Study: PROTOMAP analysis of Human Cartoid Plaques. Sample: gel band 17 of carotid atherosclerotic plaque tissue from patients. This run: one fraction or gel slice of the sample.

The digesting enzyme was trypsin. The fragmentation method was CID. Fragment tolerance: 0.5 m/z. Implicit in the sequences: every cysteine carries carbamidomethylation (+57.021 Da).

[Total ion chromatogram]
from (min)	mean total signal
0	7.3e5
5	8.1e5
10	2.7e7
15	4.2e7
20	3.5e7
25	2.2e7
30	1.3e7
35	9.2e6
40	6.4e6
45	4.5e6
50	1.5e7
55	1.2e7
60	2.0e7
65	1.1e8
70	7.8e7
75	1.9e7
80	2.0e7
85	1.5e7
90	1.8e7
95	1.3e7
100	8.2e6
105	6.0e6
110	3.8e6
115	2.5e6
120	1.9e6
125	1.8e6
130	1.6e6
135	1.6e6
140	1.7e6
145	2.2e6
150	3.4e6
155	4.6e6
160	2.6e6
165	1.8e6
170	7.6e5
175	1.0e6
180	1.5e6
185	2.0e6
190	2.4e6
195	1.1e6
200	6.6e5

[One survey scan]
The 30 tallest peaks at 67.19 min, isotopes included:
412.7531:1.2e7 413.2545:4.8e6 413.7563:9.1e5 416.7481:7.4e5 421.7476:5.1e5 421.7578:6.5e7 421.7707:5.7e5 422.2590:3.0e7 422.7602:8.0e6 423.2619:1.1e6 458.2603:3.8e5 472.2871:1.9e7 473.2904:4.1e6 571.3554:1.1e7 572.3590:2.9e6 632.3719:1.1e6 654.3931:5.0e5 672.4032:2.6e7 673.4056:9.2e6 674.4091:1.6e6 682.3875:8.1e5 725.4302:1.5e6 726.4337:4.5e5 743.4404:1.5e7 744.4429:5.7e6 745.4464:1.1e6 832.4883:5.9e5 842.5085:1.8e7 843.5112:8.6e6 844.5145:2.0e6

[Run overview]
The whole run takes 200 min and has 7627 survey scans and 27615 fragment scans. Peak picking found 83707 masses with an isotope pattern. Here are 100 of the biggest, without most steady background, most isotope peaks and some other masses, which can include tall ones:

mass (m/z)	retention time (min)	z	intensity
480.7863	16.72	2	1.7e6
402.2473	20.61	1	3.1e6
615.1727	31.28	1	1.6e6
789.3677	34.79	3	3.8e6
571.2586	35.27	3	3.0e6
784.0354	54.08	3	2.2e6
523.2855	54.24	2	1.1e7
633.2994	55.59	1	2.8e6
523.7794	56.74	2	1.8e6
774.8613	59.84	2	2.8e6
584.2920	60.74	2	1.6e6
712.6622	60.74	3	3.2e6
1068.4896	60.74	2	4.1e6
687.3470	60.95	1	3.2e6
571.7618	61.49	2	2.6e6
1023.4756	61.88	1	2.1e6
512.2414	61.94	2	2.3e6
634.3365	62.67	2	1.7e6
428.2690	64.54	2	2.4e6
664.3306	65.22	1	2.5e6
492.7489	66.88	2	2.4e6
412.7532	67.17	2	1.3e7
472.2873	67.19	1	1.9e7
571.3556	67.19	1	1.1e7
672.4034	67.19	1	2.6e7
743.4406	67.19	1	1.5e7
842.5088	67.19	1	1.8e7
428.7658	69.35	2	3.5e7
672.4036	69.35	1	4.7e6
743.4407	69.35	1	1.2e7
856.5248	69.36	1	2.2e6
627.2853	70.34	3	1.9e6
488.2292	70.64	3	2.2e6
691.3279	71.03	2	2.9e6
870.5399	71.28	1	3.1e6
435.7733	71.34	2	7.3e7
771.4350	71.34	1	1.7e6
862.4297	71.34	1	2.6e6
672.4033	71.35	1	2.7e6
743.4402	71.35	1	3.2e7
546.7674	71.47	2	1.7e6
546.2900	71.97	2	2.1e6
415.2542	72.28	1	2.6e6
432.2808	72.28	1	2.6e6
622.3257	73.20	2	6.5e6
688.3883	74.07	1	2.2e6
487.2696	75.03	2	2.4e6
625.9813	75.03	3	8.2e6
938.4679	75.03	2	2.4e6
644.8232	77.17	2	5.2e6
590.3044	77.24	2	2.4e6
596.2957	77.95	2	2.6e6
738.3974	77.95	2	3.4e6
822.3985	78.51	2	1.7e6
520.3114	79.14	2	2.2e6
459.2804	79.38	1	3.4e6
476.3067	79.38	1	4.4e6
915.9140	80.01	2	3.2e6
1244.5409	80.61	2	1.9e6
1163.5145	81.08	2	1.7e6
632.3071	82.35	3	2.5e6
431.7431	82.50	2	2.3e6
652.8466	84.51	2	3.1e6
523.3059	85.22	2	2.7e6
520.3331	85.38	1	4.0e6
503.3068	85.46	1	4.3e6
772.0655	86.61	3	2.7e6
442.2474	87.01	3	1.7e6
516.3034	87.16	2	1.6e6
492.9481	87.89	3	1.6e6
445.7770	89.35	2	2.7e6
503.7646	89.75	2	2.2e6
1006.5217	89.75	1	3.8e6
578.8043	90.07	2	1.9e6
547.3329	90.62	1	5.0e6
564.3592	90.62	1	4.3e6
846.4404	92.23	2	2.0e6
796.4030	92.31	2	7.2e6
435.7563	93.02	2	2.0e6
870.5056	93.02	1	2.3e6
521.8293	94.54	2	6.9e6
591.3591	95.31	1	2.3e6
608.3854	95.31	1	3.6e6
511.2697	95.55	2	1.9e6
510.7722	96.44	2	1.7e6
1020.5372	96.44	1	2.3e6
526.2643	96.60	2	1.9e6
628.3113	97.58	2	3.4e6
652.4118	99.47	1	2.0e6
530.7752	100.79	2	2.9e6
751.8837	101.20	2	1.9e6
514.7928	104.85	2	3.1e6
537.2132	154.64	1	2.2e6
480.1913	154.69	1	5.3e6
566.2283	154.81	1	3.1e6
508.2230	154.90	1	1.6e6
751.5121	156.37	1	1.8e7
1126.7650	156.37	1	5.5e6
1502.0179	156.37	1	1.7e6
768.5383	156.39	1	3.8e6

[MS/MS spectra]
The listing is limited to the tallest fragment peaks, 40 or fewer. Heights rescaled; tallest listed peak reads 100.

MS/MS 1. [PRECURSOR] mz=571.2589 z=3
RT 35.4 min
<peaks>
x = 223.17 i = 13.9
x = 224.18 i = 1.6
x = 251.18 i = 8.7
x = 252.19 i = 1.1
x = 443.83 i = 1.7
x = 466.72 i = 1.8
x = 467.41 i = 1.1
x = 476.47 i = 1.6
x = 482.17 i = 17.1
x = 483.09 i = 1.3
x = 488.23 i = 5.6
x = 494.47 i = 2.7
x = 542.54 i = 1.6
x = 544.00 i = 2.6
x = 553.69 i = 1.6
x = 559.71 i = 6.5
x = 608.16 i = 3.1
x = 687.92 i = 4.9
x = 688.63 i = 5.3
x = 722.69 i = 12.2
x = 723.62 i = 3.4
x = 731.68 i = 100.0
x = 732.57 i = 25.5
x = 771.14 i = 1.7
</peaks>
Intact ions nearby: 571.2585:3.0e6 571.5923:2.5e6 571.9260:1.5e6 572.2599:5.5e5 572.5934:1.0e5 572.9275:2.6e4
Peptide candidates:
* SYSCQVTHEGSTVEK, 99%
From: Immunoglobulin lambda-1 light chain (P0DOX8) (or a close relative)
Explained peaks: 731.68 -> y13++, 482.17 -> b8++, 223.17 -> a2, 722.69 -> y13-H2O++ or y13-NH3++, 251.18 -> b2, 488.23 -> y13+++, 687.92 -> y12++, 494.47 -> y9++, 544.00 -> y10++

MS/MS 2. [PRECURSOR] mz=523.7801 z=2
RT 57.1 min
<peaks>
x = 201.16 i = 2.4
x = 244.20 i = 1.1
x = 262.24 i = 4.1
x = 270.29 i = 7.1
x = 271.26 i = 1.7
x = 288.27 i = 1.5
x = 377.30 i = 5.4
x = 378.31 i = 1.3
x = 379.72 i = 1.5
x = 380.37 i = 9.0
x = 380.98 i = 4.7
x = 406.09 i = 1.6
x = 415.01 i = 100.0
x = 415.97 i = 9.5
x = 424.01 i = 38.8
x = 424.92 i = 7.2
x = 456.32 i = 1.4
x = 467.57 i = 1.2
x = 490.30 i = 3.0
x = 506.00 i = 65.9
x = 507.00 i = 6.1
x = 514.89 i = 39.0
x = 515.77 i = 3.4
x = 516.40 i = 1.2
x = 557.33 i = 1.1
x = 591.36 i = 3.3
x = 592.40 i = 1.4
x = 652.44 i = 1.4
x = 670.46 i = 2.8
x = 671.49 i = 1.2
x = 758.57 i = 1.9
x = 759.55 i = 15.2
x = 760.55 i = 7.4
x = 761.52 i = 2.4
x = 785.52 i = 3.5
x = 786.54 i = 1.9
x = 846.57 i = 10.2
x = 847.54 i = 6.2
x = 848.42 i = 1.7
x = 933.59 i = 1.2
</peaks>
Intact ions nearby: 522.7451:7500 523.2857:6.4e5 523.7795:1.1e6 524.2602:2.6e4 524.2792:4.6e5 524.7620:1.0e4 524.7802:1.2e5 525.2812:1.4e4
Peptide candidates:
* LSSPATLN[Deamidated]SR, 99%
From: Trypsin (P00761, Sus scrofa), a common contaminant
Explained peaks: 415.01 -> y8-H2O++, 514.89 -> precursor-H2O++, 424.01 -> y8++, 759.55 -> y7, 846.57 -> y8, 380.37 -> y7++, 760.55 -> y7 isotope, 270.29 -> b3-H2O, 847.54 -> y8 isotope, 377.30 -> y3, 262.24 -> y2, 785.52 -> b8, 591.36 -> y5, 490.30 -> y4, 670.46 -> b7, 201.16 -> b2, 786.54 -> b8 isotope, 592.40 -> y5 isotope, 456.32 -> b5, 378.31 -> y3 isotope, 671.49 -> b7 isotope, 557.33 -> b6

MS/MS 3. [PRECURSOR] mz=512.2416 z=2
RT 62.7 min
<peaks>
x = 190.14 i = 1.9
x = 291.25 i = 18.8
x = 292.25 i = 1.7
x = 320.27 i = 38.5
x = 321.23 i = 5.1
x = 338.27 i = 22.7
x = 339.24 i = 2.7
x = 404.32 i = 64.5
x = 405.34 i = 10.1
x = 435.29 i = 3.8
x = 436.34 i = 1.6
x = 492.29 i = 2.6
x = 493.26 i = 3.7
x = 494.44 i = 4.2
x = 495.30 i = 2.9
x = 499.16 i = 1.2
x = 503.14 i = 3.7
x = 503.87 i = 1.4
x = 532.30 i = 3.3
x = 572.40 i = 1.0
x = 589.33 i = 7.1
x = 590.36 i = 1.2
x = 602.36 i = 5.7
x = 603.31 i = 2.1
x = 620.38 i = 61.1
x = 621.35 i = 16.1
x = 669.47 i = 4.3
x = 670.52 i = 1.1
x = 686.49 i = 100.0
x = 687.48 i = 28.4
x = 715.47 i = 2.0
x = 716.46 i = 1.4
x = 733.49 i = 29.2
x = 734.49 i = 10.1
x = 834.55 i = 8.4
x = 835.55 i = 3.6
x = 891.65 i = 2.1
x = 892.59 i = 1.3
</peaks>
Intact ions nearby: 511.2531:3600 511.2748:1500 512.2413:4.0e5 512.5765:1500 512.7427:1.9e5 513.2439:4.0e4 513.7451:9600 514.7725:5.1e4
Peptide candidates:
* [Acetyl]-M[Oxidation]EGRGPYR, 80%
From: TNFAIP3-interacting protein 1 (TNIP1, Q15025), if the peptide is right
Explained peaks: 686.49 -> b6, 320.27 -> y2-H2O, 687.48 -> b6 isotope, 338.27 -> y2, 291.25 -> a2, 834.55 -> y7, 589.33 -> b5, 669.47 -> b6-NH3, 435.29 -> y3, 835.55 -> y7 isotope, 532.30 -> b4, 492.29 -> y4, 190.14 -> b1, 590.36 -> b5 isotope, 670.52 -> b6-NH3 isotope

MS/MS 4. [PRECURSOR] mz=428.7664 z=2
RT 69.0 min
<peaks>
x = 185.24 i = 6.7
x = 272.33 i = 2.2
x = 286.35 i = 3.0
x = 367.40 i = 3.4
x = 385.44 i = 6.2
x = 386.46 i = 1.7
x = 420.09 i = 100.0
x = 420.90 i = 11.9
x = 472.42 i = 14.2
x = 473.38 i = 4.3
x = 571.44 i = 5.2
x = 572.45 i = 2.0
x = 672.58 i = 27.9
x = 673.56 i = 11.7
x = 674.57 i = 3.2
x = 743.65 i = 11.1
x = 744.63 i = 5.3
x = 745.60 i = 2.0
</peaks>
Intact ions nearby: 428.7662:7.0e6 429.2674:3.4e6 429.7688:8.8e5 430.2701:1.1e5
Peptide candidates:
* VTIASLPR, 70%
From: Inositol 1,4,5-triphosphate receptor associated 2 (IRAG2, Q12912), if the peptide is right
Explained peaks: 420.09 -> precursor-H2O++, 472.42 -> y4 or b5, 286.35 -> a3, 272.33 -> y2

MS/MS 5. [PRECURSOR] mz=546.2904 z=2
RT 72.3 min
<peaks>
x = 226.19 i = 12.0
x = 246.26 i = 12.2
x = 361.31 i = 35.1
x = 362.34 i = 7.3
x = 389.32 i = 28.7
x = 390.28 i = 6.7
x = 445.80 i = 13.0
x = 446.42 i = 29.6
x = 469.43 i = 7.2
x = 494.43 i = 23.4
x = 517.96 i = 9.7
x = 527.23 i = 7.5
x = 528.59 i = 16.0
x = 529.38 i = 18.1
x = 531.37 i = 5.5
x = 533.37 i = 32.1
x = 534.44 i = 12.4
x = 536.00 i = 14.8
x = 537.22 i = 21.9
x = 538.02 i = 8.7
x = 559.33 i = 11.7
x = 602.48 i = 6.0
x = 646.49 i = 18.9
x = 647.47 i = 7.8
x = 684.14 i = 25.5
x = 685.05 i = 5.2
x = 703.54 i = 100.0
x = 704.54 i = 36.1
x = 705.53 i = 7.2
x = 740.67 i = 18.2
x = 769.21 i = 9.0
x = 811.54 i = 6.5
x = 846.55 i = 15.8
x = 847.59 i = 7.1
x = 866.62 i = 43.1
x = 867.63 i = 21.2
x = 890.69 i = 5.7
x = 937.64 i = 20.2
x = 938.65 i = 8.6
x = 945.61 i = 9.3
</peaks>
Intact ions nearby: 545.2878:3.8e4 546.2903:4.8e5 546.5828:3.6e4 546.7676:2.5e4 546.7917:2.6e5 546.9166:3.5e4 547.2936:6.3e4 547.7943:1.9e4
Peptide candidates:
* GPAYGLSAEVK, 99%
From: Calponin-1 (CNN1, P51911)
Explained peaks: 703.54 -> y7, 866.62 -> y8, 704.54 -> y7 isotope, 361.31 -> a4, 533.37 -> y5, 446.42 -> y4, 389.32 -> b4, 537.22 -> precursor-H2O++, 867.63 -> y8 isotope, 937.64 -> y9, 646.49 -> y6 or b7, 846.55 -> b9, 534.44 -> y5 isotope, 246.26 -> y2, 226.19 -> b3, 559.33 -> b6, 517.96 -> y10++, 945.61 -> b10, 938.65 -> y9 isotope, 469.43 -> y9++, 847.59 -> b9 isotope, 390.28 -> b4 isotope, 531.37 -> a6

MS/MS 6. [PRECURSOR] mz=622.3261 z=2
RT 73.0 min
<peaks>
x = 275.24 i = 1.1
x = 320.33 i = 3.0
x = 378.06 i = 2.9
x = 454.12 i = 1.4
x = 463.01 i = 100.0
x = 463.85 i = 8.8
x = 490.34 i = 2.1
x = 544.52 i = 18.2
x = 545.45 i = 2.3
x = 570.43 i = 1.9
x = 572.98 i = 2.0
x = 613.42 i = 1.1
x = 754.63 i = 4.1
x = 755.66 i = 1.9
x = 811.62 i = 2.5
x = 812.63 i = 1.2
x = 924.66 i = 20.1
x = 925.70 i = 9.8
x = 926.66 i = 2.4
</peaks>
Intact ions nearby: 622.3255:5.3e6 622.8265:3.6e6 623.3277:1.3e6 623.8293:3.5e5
Peptide candidates:
* VGYP[Oxidation]GPSGPLGAR, 90%
From: Complement C1q subcomponent subunit A (C1QA, P02745)
Explained peaks: 463.01 -> y10++, 924.66 -> y10, 544.52 -> y11++, 925.70 -> y10 isotope, 754.63 -> y8, 320.33 -> b3, 378.06 -> y8++, 811.62 -> y9, 490.34 -> b5, 572.98 -> y12++, 755.66 -> y8 isotope, 812.63 -> y9 isotope

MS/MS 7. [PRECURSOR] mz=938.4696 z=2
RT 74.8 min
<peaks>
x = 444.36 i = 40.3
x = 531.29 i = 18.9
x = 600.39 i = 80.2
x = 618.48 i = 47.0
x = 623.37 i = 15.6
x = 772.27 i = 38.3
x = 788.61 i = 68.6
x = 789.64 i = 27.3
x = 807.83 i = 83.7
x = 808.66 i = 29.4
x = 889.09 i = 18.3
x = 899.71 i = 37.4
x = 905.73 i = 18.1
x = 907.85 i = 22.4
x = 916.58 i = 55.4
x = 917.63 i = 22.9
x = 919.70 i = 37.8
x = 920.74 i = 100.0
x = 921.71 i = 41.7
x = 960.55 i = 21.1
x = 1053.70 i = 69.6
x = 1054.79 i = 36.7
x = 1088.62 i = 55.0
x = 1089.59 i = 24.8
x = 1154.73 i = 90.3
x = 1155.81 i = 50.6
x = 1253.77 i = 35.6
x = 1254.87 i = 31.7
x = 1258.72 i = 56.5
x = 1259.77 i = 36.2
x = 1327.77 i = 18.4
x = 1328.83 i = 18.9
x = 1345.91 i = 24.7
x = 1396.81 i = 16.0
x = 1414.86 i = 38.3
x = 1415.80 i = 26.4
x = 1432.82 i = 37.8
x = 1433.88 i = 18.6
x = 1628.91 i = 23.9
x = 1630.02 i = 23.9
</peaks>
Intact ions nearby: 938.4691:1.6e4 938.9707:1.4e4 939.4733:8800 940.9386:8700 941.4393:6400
Peptide candidates:
* VYACEVTHQGLSSPVTK, 99%
From: Immunoglobulin kappa light chain (P0DOX7) (or a close relative)
Explained peaks: 1154.73 -> y11, 807.83 -> y15++, 1053.70 -> y10, 788.61 -> y8, 1258.72 -> b11, 916.58 -> y9, 1088.62 -> b9, 1155.81 -> y11 isotope, 618.48 -> y6, 444.36 -> y4, 772.27 -> y14++, 1432.82 -> b13, 1054.79 -> y10 isotope, 1259.77 -> b11 isotope, 1253.77 -> y12, 1254.87 -> y12 isotope, 789.64 -> y8 isotope, 1089.59 -> b9 isotope, 1345.91 -> b12, 1630.02 -> b15 isotope, 1628.91 -> b15, 917.63 -> y9 isotope, 960.55 -> b8, 531.29 -> y5, 1328.83 -> b12-NH3, 1433.88 -> b13 isotope, 1327.77 -> b12-H2O, 889.09 -> y16++, 623.37 -> b5

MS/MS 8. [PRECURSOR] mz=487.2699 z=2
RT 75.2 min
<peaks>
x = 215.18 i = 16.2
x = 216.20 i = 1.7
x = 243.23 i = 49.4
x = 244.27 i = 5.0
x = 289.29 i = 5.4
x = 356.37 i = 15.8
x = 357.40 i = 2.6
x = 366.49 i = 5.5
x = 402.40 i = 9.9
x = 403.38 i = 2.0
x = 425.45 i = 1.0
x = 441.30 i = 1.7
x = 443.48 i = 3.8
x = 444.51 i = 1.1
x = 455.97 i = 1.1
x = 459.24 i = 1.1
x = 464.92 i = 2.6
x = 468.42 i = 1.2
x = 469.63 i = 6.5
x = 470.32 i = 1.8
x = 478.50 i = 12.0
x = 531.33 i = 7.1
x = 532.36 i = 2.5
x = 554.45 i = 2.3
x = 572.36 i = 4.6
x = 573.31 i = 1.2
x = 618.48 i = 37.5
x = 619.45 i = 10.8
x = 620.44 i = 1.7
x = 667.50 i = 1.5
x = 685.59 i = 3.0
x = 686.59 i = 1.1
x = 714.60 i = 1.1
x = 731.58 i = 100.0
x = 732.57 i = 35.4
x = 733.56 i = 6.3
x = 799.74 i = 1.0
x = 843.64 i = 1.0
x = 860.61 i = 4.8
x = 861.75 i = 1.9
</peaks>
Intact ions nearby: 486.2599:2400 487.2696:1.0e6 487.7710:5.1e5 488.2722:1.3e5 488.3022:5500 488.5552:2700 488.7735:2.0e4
Peptide candidates:
* IEISELNR, 99%
From: Keratin, type II cytoskeletal 1 (KRT1, P04264) (or a close relative), a common contaminant
Explained peaks: 731.58 -> y6, 243.23 -> b2, 618.48 -> y5, 732.57 -> y6 isotope, 215.18 -> a2, 356.37 -> b3, 478.50 -> precursor-H2O++, 619.45 -> y5 isotope, 402.40 -> y3, 531.33 -> y4, 366.49 -> y6++, 289.29 -> y2, 860.61 -> y7, 572.36 -> b5, 443.48 -> b4, 685.59 -> b6, 357.40 -> b3 isotope, 532.36 -> y4 isotope, 554.45 -> b5-H2O, 403.38 -> y3 isotope, 861.75 -> y7 isotope, 573.31 -> b5 isotope, 444.51 -> b4 isotope, 686.59 -> b6 isotope

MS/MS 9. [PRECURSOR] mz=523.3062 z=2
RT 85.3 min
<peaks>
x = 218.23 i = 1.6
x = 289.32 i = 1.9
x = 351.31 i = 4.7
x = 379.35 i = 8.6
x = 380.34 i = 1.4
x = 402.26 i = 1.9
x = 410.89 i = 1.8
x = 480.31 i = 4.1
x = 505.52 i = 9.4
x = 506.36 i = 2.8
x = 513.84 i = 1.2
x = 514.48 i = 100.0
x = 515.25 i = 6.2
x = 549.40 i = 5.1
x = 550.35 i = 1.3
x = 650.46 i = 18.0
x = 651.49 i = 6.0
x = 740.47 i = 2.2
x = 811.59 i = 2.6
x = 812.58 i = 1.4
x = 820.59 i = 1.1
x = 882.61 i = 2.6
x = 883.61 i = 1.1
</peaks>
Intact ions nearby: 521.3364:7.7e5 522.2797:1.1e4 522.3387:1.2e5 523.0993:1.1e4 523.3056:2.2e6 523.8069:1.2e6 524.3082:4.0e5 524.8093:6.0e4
Peptide candidates:
* QPGITFIAAK, 99%
From: Cathepsin D (CTSD, P07339)
Explained peaks: 514.48 -> precursor-H2O++, 650.46 -> y6, 379.35 -> b4-NH3, 651.49 -> y6 isotope, 549.40 -> y5, 480.31 -> b5-NH3, 882.61 -> b9-NH3, 811.59 -> b8-NH3, 740.47 -> b7-NH3, 289.32 -> y3, 218.23 -> y2, 812.58 -> b8-NH3 isotope, 380.34 -> b4-NH3 isotope, 550.35 -> y5 isotope, 883.61 -> b9-NH3 isotope

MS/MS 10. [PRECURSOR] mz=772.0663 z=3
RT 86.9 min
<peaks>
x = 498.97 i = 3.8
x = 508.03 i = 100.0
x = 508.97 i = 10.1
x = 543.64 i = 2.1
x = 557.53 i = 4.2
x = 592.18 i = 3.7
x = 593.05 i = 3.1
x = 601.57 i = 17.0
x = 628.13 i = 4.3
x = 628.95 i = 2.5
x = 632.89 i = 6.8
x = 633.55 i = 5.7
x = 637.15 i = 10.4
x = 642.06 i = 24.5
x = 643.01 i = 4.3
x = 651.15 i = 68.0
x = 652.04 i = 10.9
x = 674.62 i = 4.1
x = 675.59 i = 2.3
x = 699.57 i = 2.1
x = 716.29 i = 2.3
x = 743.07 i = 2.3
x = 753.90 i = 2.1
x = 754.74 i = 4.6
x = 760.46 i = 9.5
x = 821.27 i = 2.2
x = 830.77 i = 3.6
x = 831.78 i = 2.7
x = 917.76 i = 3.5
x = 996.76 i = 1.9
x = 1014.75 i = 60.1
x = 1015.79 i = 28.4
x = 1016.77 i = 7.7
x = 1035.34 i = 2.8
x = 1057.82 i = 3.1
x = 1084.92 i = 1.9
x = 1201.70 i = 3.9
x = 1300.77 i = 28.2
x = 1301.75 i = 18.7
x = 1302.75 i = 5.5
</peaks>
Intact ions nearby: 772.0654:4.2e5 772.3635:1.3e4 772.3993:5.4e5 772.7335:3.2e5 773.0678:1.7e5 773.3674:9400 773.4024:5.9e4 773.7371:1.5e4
Peptide candidates:
* VTTVASHTSDSDVPSGVTEVVVK, 90%
From: Clusterin (CLU, P10909)
Explained peaks: 508.03 -> y10++, 651.15 -> b13++, 1014.75 -> y10, 1015.79 -> y10 isotope, 1300.77 -> b13, 642.06 -> b13-H2O++, 1301.75 -> b13 isotope, 601.57 -> b12++, 557.53 -> y11++, 674.62 -> y6, 1201.70 -> b12, 830.77 -> y8, 917.76 -> y9, 1057.82 -> y21++, 1035.34 -> b21++, 675.59 -> y6 isotope, 716.29 -> y14++, 743.07 -> b15++, 821.27 -> b17++, 996.76 -> y10-H2O

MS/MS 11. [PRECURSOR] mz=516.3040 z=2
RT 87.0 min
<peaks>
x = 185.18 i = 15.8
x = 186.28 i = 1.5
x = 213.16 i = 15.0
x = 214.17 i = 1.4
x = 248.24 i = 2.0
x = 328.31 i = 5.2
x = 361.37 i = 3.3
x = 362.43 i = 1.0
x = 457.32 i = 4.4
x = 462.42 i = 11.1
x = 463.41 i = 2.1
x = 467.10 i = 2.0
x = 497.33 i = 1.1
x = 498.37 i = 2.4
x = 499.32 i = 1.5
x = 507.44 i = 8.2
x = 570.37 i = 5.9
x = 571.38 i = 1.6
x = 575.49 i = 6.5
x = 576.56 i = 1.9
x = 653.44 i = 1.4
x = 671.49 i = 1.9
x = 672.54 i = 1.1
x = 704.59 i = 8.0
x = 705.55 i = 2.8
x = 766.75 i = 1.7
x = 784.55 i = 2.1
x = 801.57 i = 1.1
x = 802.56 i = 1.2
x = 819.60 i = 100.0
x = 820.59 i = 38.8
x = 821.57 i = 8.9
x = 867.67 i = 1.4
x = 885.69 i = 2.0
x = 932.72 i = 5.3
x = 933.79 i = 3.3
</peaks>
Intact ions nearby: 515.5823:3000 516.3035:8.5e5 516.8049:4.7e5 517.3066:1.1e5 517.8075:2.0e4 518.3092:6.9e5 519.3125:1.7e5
Peptide candidates:
* VLDELTLTK, 99%
From: Keratin, type I cytoskeletal 10 (KRT10, P13645) (or a close relative), a common contaminant
Explained peaks: 819.60 -> y7, 820.59 -> y7 isotope, 185.18 -> a2, 213.16 -> b2, 462.42 -> y4, 507.44 -> precursor-H2O++, 704.59 -> y6, 575.49 -> y5, 570.37 -> b5, 932.72 -> y8, 328.31 -> b3, 457.32 -> b4, 361.37 -> y3, 933.79 -> y8 isotope, 705.55 -> y6 isotope, 463.41 -> y4 isotope, 784.55 -> b7, 248.24 -> y2, 671.49 -> b6, 576.56 -> y5 isotope, 571.38 -> b5 isotope, 672.54 -> b6 isotope, 362.43 -> y3 isotope

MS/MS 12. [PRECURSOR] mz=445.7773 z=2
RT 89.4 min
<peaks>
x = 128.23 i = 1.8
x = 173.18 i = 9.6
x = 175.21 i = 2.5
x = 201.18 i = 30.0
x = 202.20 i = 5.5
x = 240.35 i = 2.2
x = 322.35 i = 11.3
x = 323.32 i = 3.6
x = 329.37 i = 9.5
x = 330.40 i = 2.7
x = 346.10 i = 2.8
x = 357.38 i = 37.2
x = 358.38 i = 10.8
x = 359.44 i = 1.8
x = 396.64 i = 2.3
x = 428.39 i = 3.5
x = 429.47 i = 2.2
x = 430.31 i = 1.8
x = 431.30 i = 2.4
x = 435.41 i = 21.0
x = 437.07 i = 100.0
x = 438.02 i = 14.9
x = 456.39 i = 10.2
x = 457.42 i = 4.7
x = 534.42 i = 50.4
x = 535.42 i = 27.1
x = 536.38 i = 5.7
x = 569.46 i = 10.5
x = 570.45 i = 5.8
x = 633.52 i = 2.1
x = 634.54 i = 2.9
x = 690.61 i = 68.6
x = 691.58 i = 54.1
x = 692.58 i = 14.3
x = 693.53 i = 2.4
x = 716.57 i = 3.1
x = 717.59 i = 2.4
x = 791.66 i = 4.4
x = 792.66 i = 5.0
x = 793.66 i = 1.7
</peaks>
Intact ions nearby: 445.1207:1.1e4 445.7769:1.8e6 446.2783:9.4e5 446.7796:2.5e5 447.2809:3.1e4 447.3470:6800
Peptide candidates:
* VTGVVLFR, 99%
From: Extracellular superoxide dismutase [Cu-Zn] (SOD3, P08294)
Explained peaks: 437.07 -> precursor-H2O++, 690.61 -> y6, 534.42 -> y4, 357.38 -> b4, 201.18 -> b2, 435.41 -> y3, 322.35 -> y2, 358.38 -> b4 isotope, 569.46 -> b6, 456.39 -> b5, 173.18 -> a2, 329.37 -> a4, 791.66 -> y7, 428.39 -> a5, 716.57 -> b7, 175.21 -> y1, 240.35 -> b3-H2O, 633.52 -> y5

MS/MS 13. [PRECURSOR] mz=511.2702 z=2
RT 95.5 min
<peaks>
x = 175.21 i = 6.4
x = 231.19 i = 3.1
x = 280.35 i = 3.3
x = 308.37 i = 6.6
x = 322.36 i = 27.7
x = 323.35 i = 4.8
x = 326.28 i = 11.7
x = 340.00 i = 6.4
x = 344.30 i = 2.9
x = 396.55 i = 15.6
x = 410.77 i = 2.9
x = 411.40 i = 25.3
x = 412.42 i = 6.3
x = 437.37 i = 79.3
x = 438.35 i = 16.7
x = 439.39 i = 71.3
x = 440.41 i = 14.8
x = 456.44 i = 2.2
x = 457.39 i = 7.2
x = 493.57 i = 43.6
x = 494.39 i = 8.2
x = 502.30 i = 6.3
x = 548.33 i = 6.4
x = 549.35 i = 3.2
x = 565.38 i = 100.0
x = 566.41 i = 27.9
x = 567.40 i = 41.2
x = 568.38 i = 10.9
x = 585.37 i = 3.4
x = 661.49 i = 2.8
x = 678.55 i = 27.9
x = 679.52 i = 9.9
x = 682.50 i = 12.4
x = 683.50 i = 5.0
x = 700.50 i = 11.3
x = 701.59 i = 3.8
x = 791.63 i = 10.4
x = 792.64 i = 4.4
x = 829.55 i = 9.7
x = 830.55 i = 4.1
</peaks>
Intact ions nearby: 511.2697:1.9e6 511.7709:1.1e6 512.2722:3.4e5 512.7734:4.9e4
Peptide candidates:
* ETLLQDFR, 99%
From: Protein AMBP (AMBP, P02760)
Explained peaks: 565.38 -> y4, 437.37 -> y3, 439.39 -> b4-H2O, 567.40 -> b5-H2O, 566.41 -> y4 isotope, 678.55 -> y5, 322.36 -> y2, 438.35 -> y3 isotope, 396.55 -> y6++, 440.41 -> b4-H2O isotope, 682.50 -> b6-H2O, 326.28 -> b3-H2O, 700.50 -> b6, 568.38 -> b5-H2O isotope, 791.63 -> y6, 679.52 -> y5 isotope, 829.55 -> b7-H2O, 457.39 -> b4, 340.00 -> y5++, 548.33 -> y4-NH3, 175.21 -> y1, 792.64 -> y6 isotope, 701.59 -> b6 isotope, 585.37 -> b5, 231.19 -> b2, 344.30 -> b3, 661.49 -> y5-NH3

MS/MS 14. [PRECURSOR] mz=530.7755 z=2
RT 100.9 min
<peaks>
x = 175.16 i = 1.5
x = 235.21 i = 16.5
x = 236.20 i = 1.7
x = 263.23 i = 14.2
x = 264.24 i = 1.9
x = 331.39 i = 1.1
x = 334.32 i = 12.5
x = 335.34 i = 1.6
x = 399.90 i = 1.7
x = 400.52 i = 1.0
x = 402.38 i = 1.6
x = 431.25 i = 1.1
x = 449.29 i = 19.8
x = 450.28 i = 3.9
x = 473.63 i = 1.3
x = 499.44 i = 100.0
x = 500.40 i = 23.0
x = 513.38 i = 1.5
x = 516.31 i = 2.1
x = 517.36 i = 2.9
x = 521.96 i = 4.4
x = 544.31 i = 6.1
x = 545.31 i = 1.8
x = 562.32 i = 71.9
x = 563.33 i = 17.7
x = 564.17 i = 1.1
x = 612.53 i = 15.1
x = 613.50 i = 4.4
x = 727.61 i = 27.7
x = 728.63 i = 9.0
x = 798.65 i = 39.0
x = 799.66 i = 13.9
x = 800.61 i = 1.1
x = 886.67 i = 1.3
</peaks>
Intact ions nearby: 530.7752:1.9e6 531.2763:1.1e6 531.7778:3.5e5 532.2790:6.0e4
Peptide candidates:
* DFADIPNLR, 99%
From: Mimecan (OGN, P20774)
Explained peaks: 499.44 -> y4, 562.32 -> b5, 798.65 -> y7, 727.61 -> y6, 500.40 -> y4 isotope, 449.29 -> b4, 563.33 -> b5 isotope, 235.21 -> a2, 612.53 -> y5, 263.23 -> b2, 799.66 -> y7 isotope, 334.32 -> b3, 728.63 -> y6 isotope, 544.31 -> b5-H2O, 521.96 -> precursor-H2O++, 613.50 -> y5 isotope, 450.28 -> b4 isotope, 545.31 -> b5-H2O isotope, 402.38 -> y3, 431.25 -> b4-H2O

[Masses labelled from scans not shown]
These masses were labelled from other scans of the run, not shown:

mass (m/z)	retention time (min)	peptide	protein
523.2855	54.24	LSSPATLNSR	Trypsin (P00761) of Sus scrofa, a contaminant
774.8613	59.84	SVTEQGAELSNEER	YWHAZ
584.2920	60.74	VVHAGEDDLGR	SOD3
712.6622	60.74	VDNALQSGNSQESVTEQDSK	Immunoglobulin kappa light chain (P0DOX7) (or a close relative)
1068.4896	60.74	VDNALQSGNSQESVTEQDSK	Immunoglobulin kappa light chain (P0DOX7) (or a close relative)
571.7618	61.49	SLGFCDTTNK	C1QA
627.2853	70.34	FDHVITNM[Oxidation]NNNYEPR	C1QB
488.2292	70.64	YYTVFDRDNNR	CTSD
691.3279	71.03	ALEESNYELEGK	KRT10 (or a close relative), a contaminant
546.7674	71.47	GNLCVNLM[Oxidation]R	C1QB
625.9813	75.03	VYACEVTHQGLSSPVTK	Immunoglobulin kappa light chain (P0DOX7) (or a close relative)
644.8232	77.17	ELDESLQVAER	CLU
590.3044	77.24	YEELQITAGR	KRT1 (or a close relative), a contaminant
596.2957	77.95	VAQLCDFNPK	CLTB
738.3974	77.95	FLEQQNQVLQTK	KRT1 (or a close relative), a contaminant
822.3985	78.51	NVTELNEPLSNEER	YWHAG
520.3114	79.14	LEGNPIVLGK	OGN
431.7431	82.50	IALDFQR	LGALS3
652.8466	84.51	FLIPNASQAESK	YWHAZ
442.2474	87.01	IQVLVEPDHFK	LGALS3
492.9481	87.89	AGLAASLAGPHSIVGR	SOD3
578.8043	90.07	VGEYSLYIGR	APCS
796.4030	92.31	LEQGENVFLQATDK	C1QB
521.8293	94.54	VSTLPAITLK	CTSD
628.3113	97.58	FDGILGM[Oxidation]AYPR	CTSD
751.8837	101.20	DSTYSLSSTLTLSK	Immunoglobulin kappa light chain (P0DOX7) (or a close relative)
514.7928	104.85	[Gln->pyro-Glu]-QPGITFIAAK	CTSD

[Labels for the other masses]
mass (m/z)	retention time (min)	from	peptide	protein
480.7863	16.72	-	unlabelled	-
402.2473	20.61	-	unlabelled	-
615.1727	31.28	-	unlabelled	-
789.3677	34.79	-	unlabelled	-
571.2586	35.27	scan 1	SYSCQVTHEGSTVEK	Immunoglobulin lambda-1 light chain (P0DOX8) (or a close relative)
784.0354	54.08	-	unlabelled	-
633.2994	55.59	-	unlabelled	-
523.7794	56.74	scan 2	LSSPATLN[Deamidated]SR	Trypsin (P00761) of Sus scrofa, a contaminant
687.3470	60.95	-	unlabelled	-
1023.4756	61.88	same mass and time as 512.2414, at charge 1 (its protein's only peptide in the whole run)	[Acetyl]-M[Oxidation]EGRGPYR (uncertain)	TNIP1, if the peptide is right (rests on one peptide)
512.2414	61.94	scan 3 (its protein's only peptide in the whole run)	[Acetyl]-M[Oxidation]EGRGPYR (uncertain)	TNIP1, if the peptide is right (rests on one peptide)
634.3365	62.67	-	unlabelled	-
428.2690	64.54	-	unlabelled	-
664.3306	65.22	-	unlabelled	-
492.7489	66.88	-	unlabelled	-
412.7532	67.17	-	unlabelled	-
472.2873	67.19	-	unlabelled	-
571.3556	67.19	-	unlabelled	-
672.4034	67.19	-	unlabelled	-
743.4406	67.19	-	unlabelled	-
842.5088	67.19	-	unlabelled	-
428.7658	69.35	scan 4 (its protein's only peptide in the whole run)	VTIASLPR (uncertain)	IRAG2, if the peptide is right (rests on one peptide)
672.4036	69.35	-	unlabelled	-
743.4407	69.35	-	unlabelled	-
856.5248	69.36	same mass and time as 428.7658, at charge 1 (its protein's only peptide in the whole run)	VTIASLPR (uncertain)	IRAG2, if the peptide is right (rests on one peptide)
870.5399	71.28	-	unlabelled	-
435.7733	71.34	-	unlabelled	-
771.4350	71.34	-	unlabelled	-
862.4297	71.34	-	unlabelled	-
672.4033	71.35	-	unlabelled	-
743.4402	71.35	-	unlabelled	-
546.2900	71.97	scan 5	GPAYGLSAEVK	CNN1
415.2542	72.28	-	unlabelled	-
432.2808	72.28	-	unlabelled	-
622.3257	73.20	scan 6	VGYP[Oxidation]GPSGPLGAR	C1QA
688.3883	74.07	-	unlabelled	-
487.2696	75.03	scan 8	IEISELNR	KRT1 (or a close relative), a contaminant
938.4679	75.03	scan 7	VYACEVTHQGLSSPVTK	Immunoglobulin kappa light chain (P0DOX7) (or a close relative)
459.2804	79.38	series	likely an ethoxylated polymer, in a series 44.026 Da apart in neutral mass	-
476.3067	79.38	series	likely an ethoxylated polymer, in a series 44.026 Da apart in neutral mass	-
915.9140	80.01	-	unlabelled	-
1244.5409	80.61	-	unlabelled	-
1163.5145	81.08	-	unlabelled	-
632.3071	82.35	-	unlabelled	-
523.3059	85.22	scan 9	QPGITFIAAK	CTSD
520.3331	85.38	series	likely an ethoxylated polymer, in a series 44.026 Da apart in neutral mass	-
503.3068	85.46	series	likely an ethoxylated polymer, in a series 44.026 Da apart in neutral mass	-
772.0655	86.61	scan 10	VTTVASHTSDSDVPSGVTEVVVK	CLU
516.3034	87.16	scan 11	VLDELTLTK	KRT10 (or a close relative), a contaminant
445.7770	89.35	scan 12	VTGVVLFR	SOD3
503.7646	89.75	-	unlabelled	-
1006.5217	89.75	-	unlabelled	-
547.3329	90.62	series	likely an ethoxylated polymer, in a series 44.026 Da apart in neutral mass	-
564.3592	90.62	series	likely an ethoxylated polymer, in a series 44.026 Da apart in neutral mass	-
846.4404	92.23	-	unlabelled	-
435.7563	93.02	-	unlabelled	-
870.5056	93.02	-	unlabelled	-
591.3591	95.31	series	likely an ethoxylated polymer, in a series 44.026 Da apart in neutral mass	-
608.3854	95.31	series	likely an ethoxylated polymer, in a series 44.026 Da apart in neutral mass	-
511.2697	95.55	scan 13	ETLLQDFR	AMBP
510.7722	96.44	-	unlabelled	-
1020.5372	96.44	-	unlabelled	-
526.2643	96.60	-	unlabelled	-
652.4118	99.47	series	likely an ethoxylated polymer, in a series 44.026 Da apart in neutral mass	-
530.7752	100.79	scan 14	DFADIPNLR	OGN
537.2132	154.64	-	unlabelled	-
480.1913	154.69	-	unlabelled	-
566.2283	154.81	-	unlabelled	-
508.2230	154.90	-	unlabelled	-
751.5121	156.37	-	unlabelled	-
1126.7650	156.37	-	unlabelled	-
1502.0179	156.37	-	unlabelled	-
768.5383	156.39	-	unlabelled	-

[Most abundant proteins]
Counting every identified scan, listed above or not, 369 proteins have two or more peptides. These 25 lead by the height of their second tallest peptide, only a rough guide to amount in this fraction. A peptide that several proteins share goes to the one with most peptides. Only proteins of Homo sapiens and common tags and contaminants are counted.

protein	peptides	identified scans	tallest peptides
Trypsin (P00761, Sus scrofa), a common contaminant	19	115	6.5e7 1.1e7 3.2e5
Cathepsin D (CTSD, P07339)	21	140	8.5e6 6.9e6 3.4e6
Clusterin (CLU, P10909)	28	126	5.2e6 4.3e6 2.7e6
Immunoglobulin kappa light chain (P0DOX7) (or a close relative)	20	139	8.2e6 4.1e6 1.9e6
14-3-3 protein zeta/delta (YWHAZ, P63104)	18	113	3.1e6 2.8e6 2.5e6
Extracellular superoxide dismutase [Cu-Zn] (SOD3, P08294)	12	48	3.1e6 2.7e6 1.6e6
Complement C1q subcomponent subunit A (C1QA, P02745)	4	27	6.5e6 2.6e6 1.3e6
Keratin, type II cytoskeletal 1 (KRT1, P04264), a common contaminant	35	332	3.4e6 2.4e6 2.4e6
Mimecan (OGN, P20774)	12	42	2.9e6 2.2e6 1.8e6
Complement C1q subcomponent subunit B (C1QB, P02746)	7	54	7.2e6 2.0e6 1.9e6
Galectin-3 (LGALS3, P17931)	10	41	2.3e6 1.7e6 9.8e5
Keratin, type I cytoskeletal 10 (KRT10, P13645), a common contaminant	31	157	2.9e6 1.6e6 9.2e5
Ras suppressor protein 1 (RSU1, Q15404)	7	35	1.4e6 1.4e6 1.3e6
Albumin (ALB, P02768)	32	148	1.8e6 1.3e6 8.8e5
Actin, cytoplasmic 1 (ACTB, P60709)	18	63	1.5e6 1.3e6 1.1e6
14-3-3 protein gamma (YWHAG, P61981)	9	41	1.7e6 1.3e6 5.1e5
Serum amyloid P-component (APCS, P02743)	8	31	1.9e6 1.3e6 1.2e6
Clathrin light chain B (CLTB, P09497)	11	79	2.6e6 1.2e6 1.2e6
Actin, aortic smooth muscle (ACTA2, P62736) (or a close relative)	4	16	1.4e6 1.1e6 9.3e5
Immunoglobulin lambda-1 light chain (P0DOX8) (or a close relative)	8	220	3.0e6 9.8e5 2.3e5
F-actin-capping protein subunit beta (CAPZB, P47756)	26	99	2.3e6 9.7e5 9.3e5
Apolipoprotein D (APOD, P05090)	7	81	1.2e6 9.3e5 5.6e5
14-3-3 protein eta (YWHAH, Q04917)	9	41	9.9e5 9.1e5 3.8e5
Prohibitin 1 (PHB1, P35232)	12	35	1.1e6 7.0e5 5.5e5
Apolipoprotein E (APOE, P02649)	13	67	7.1e5 6.7e5 6.6e5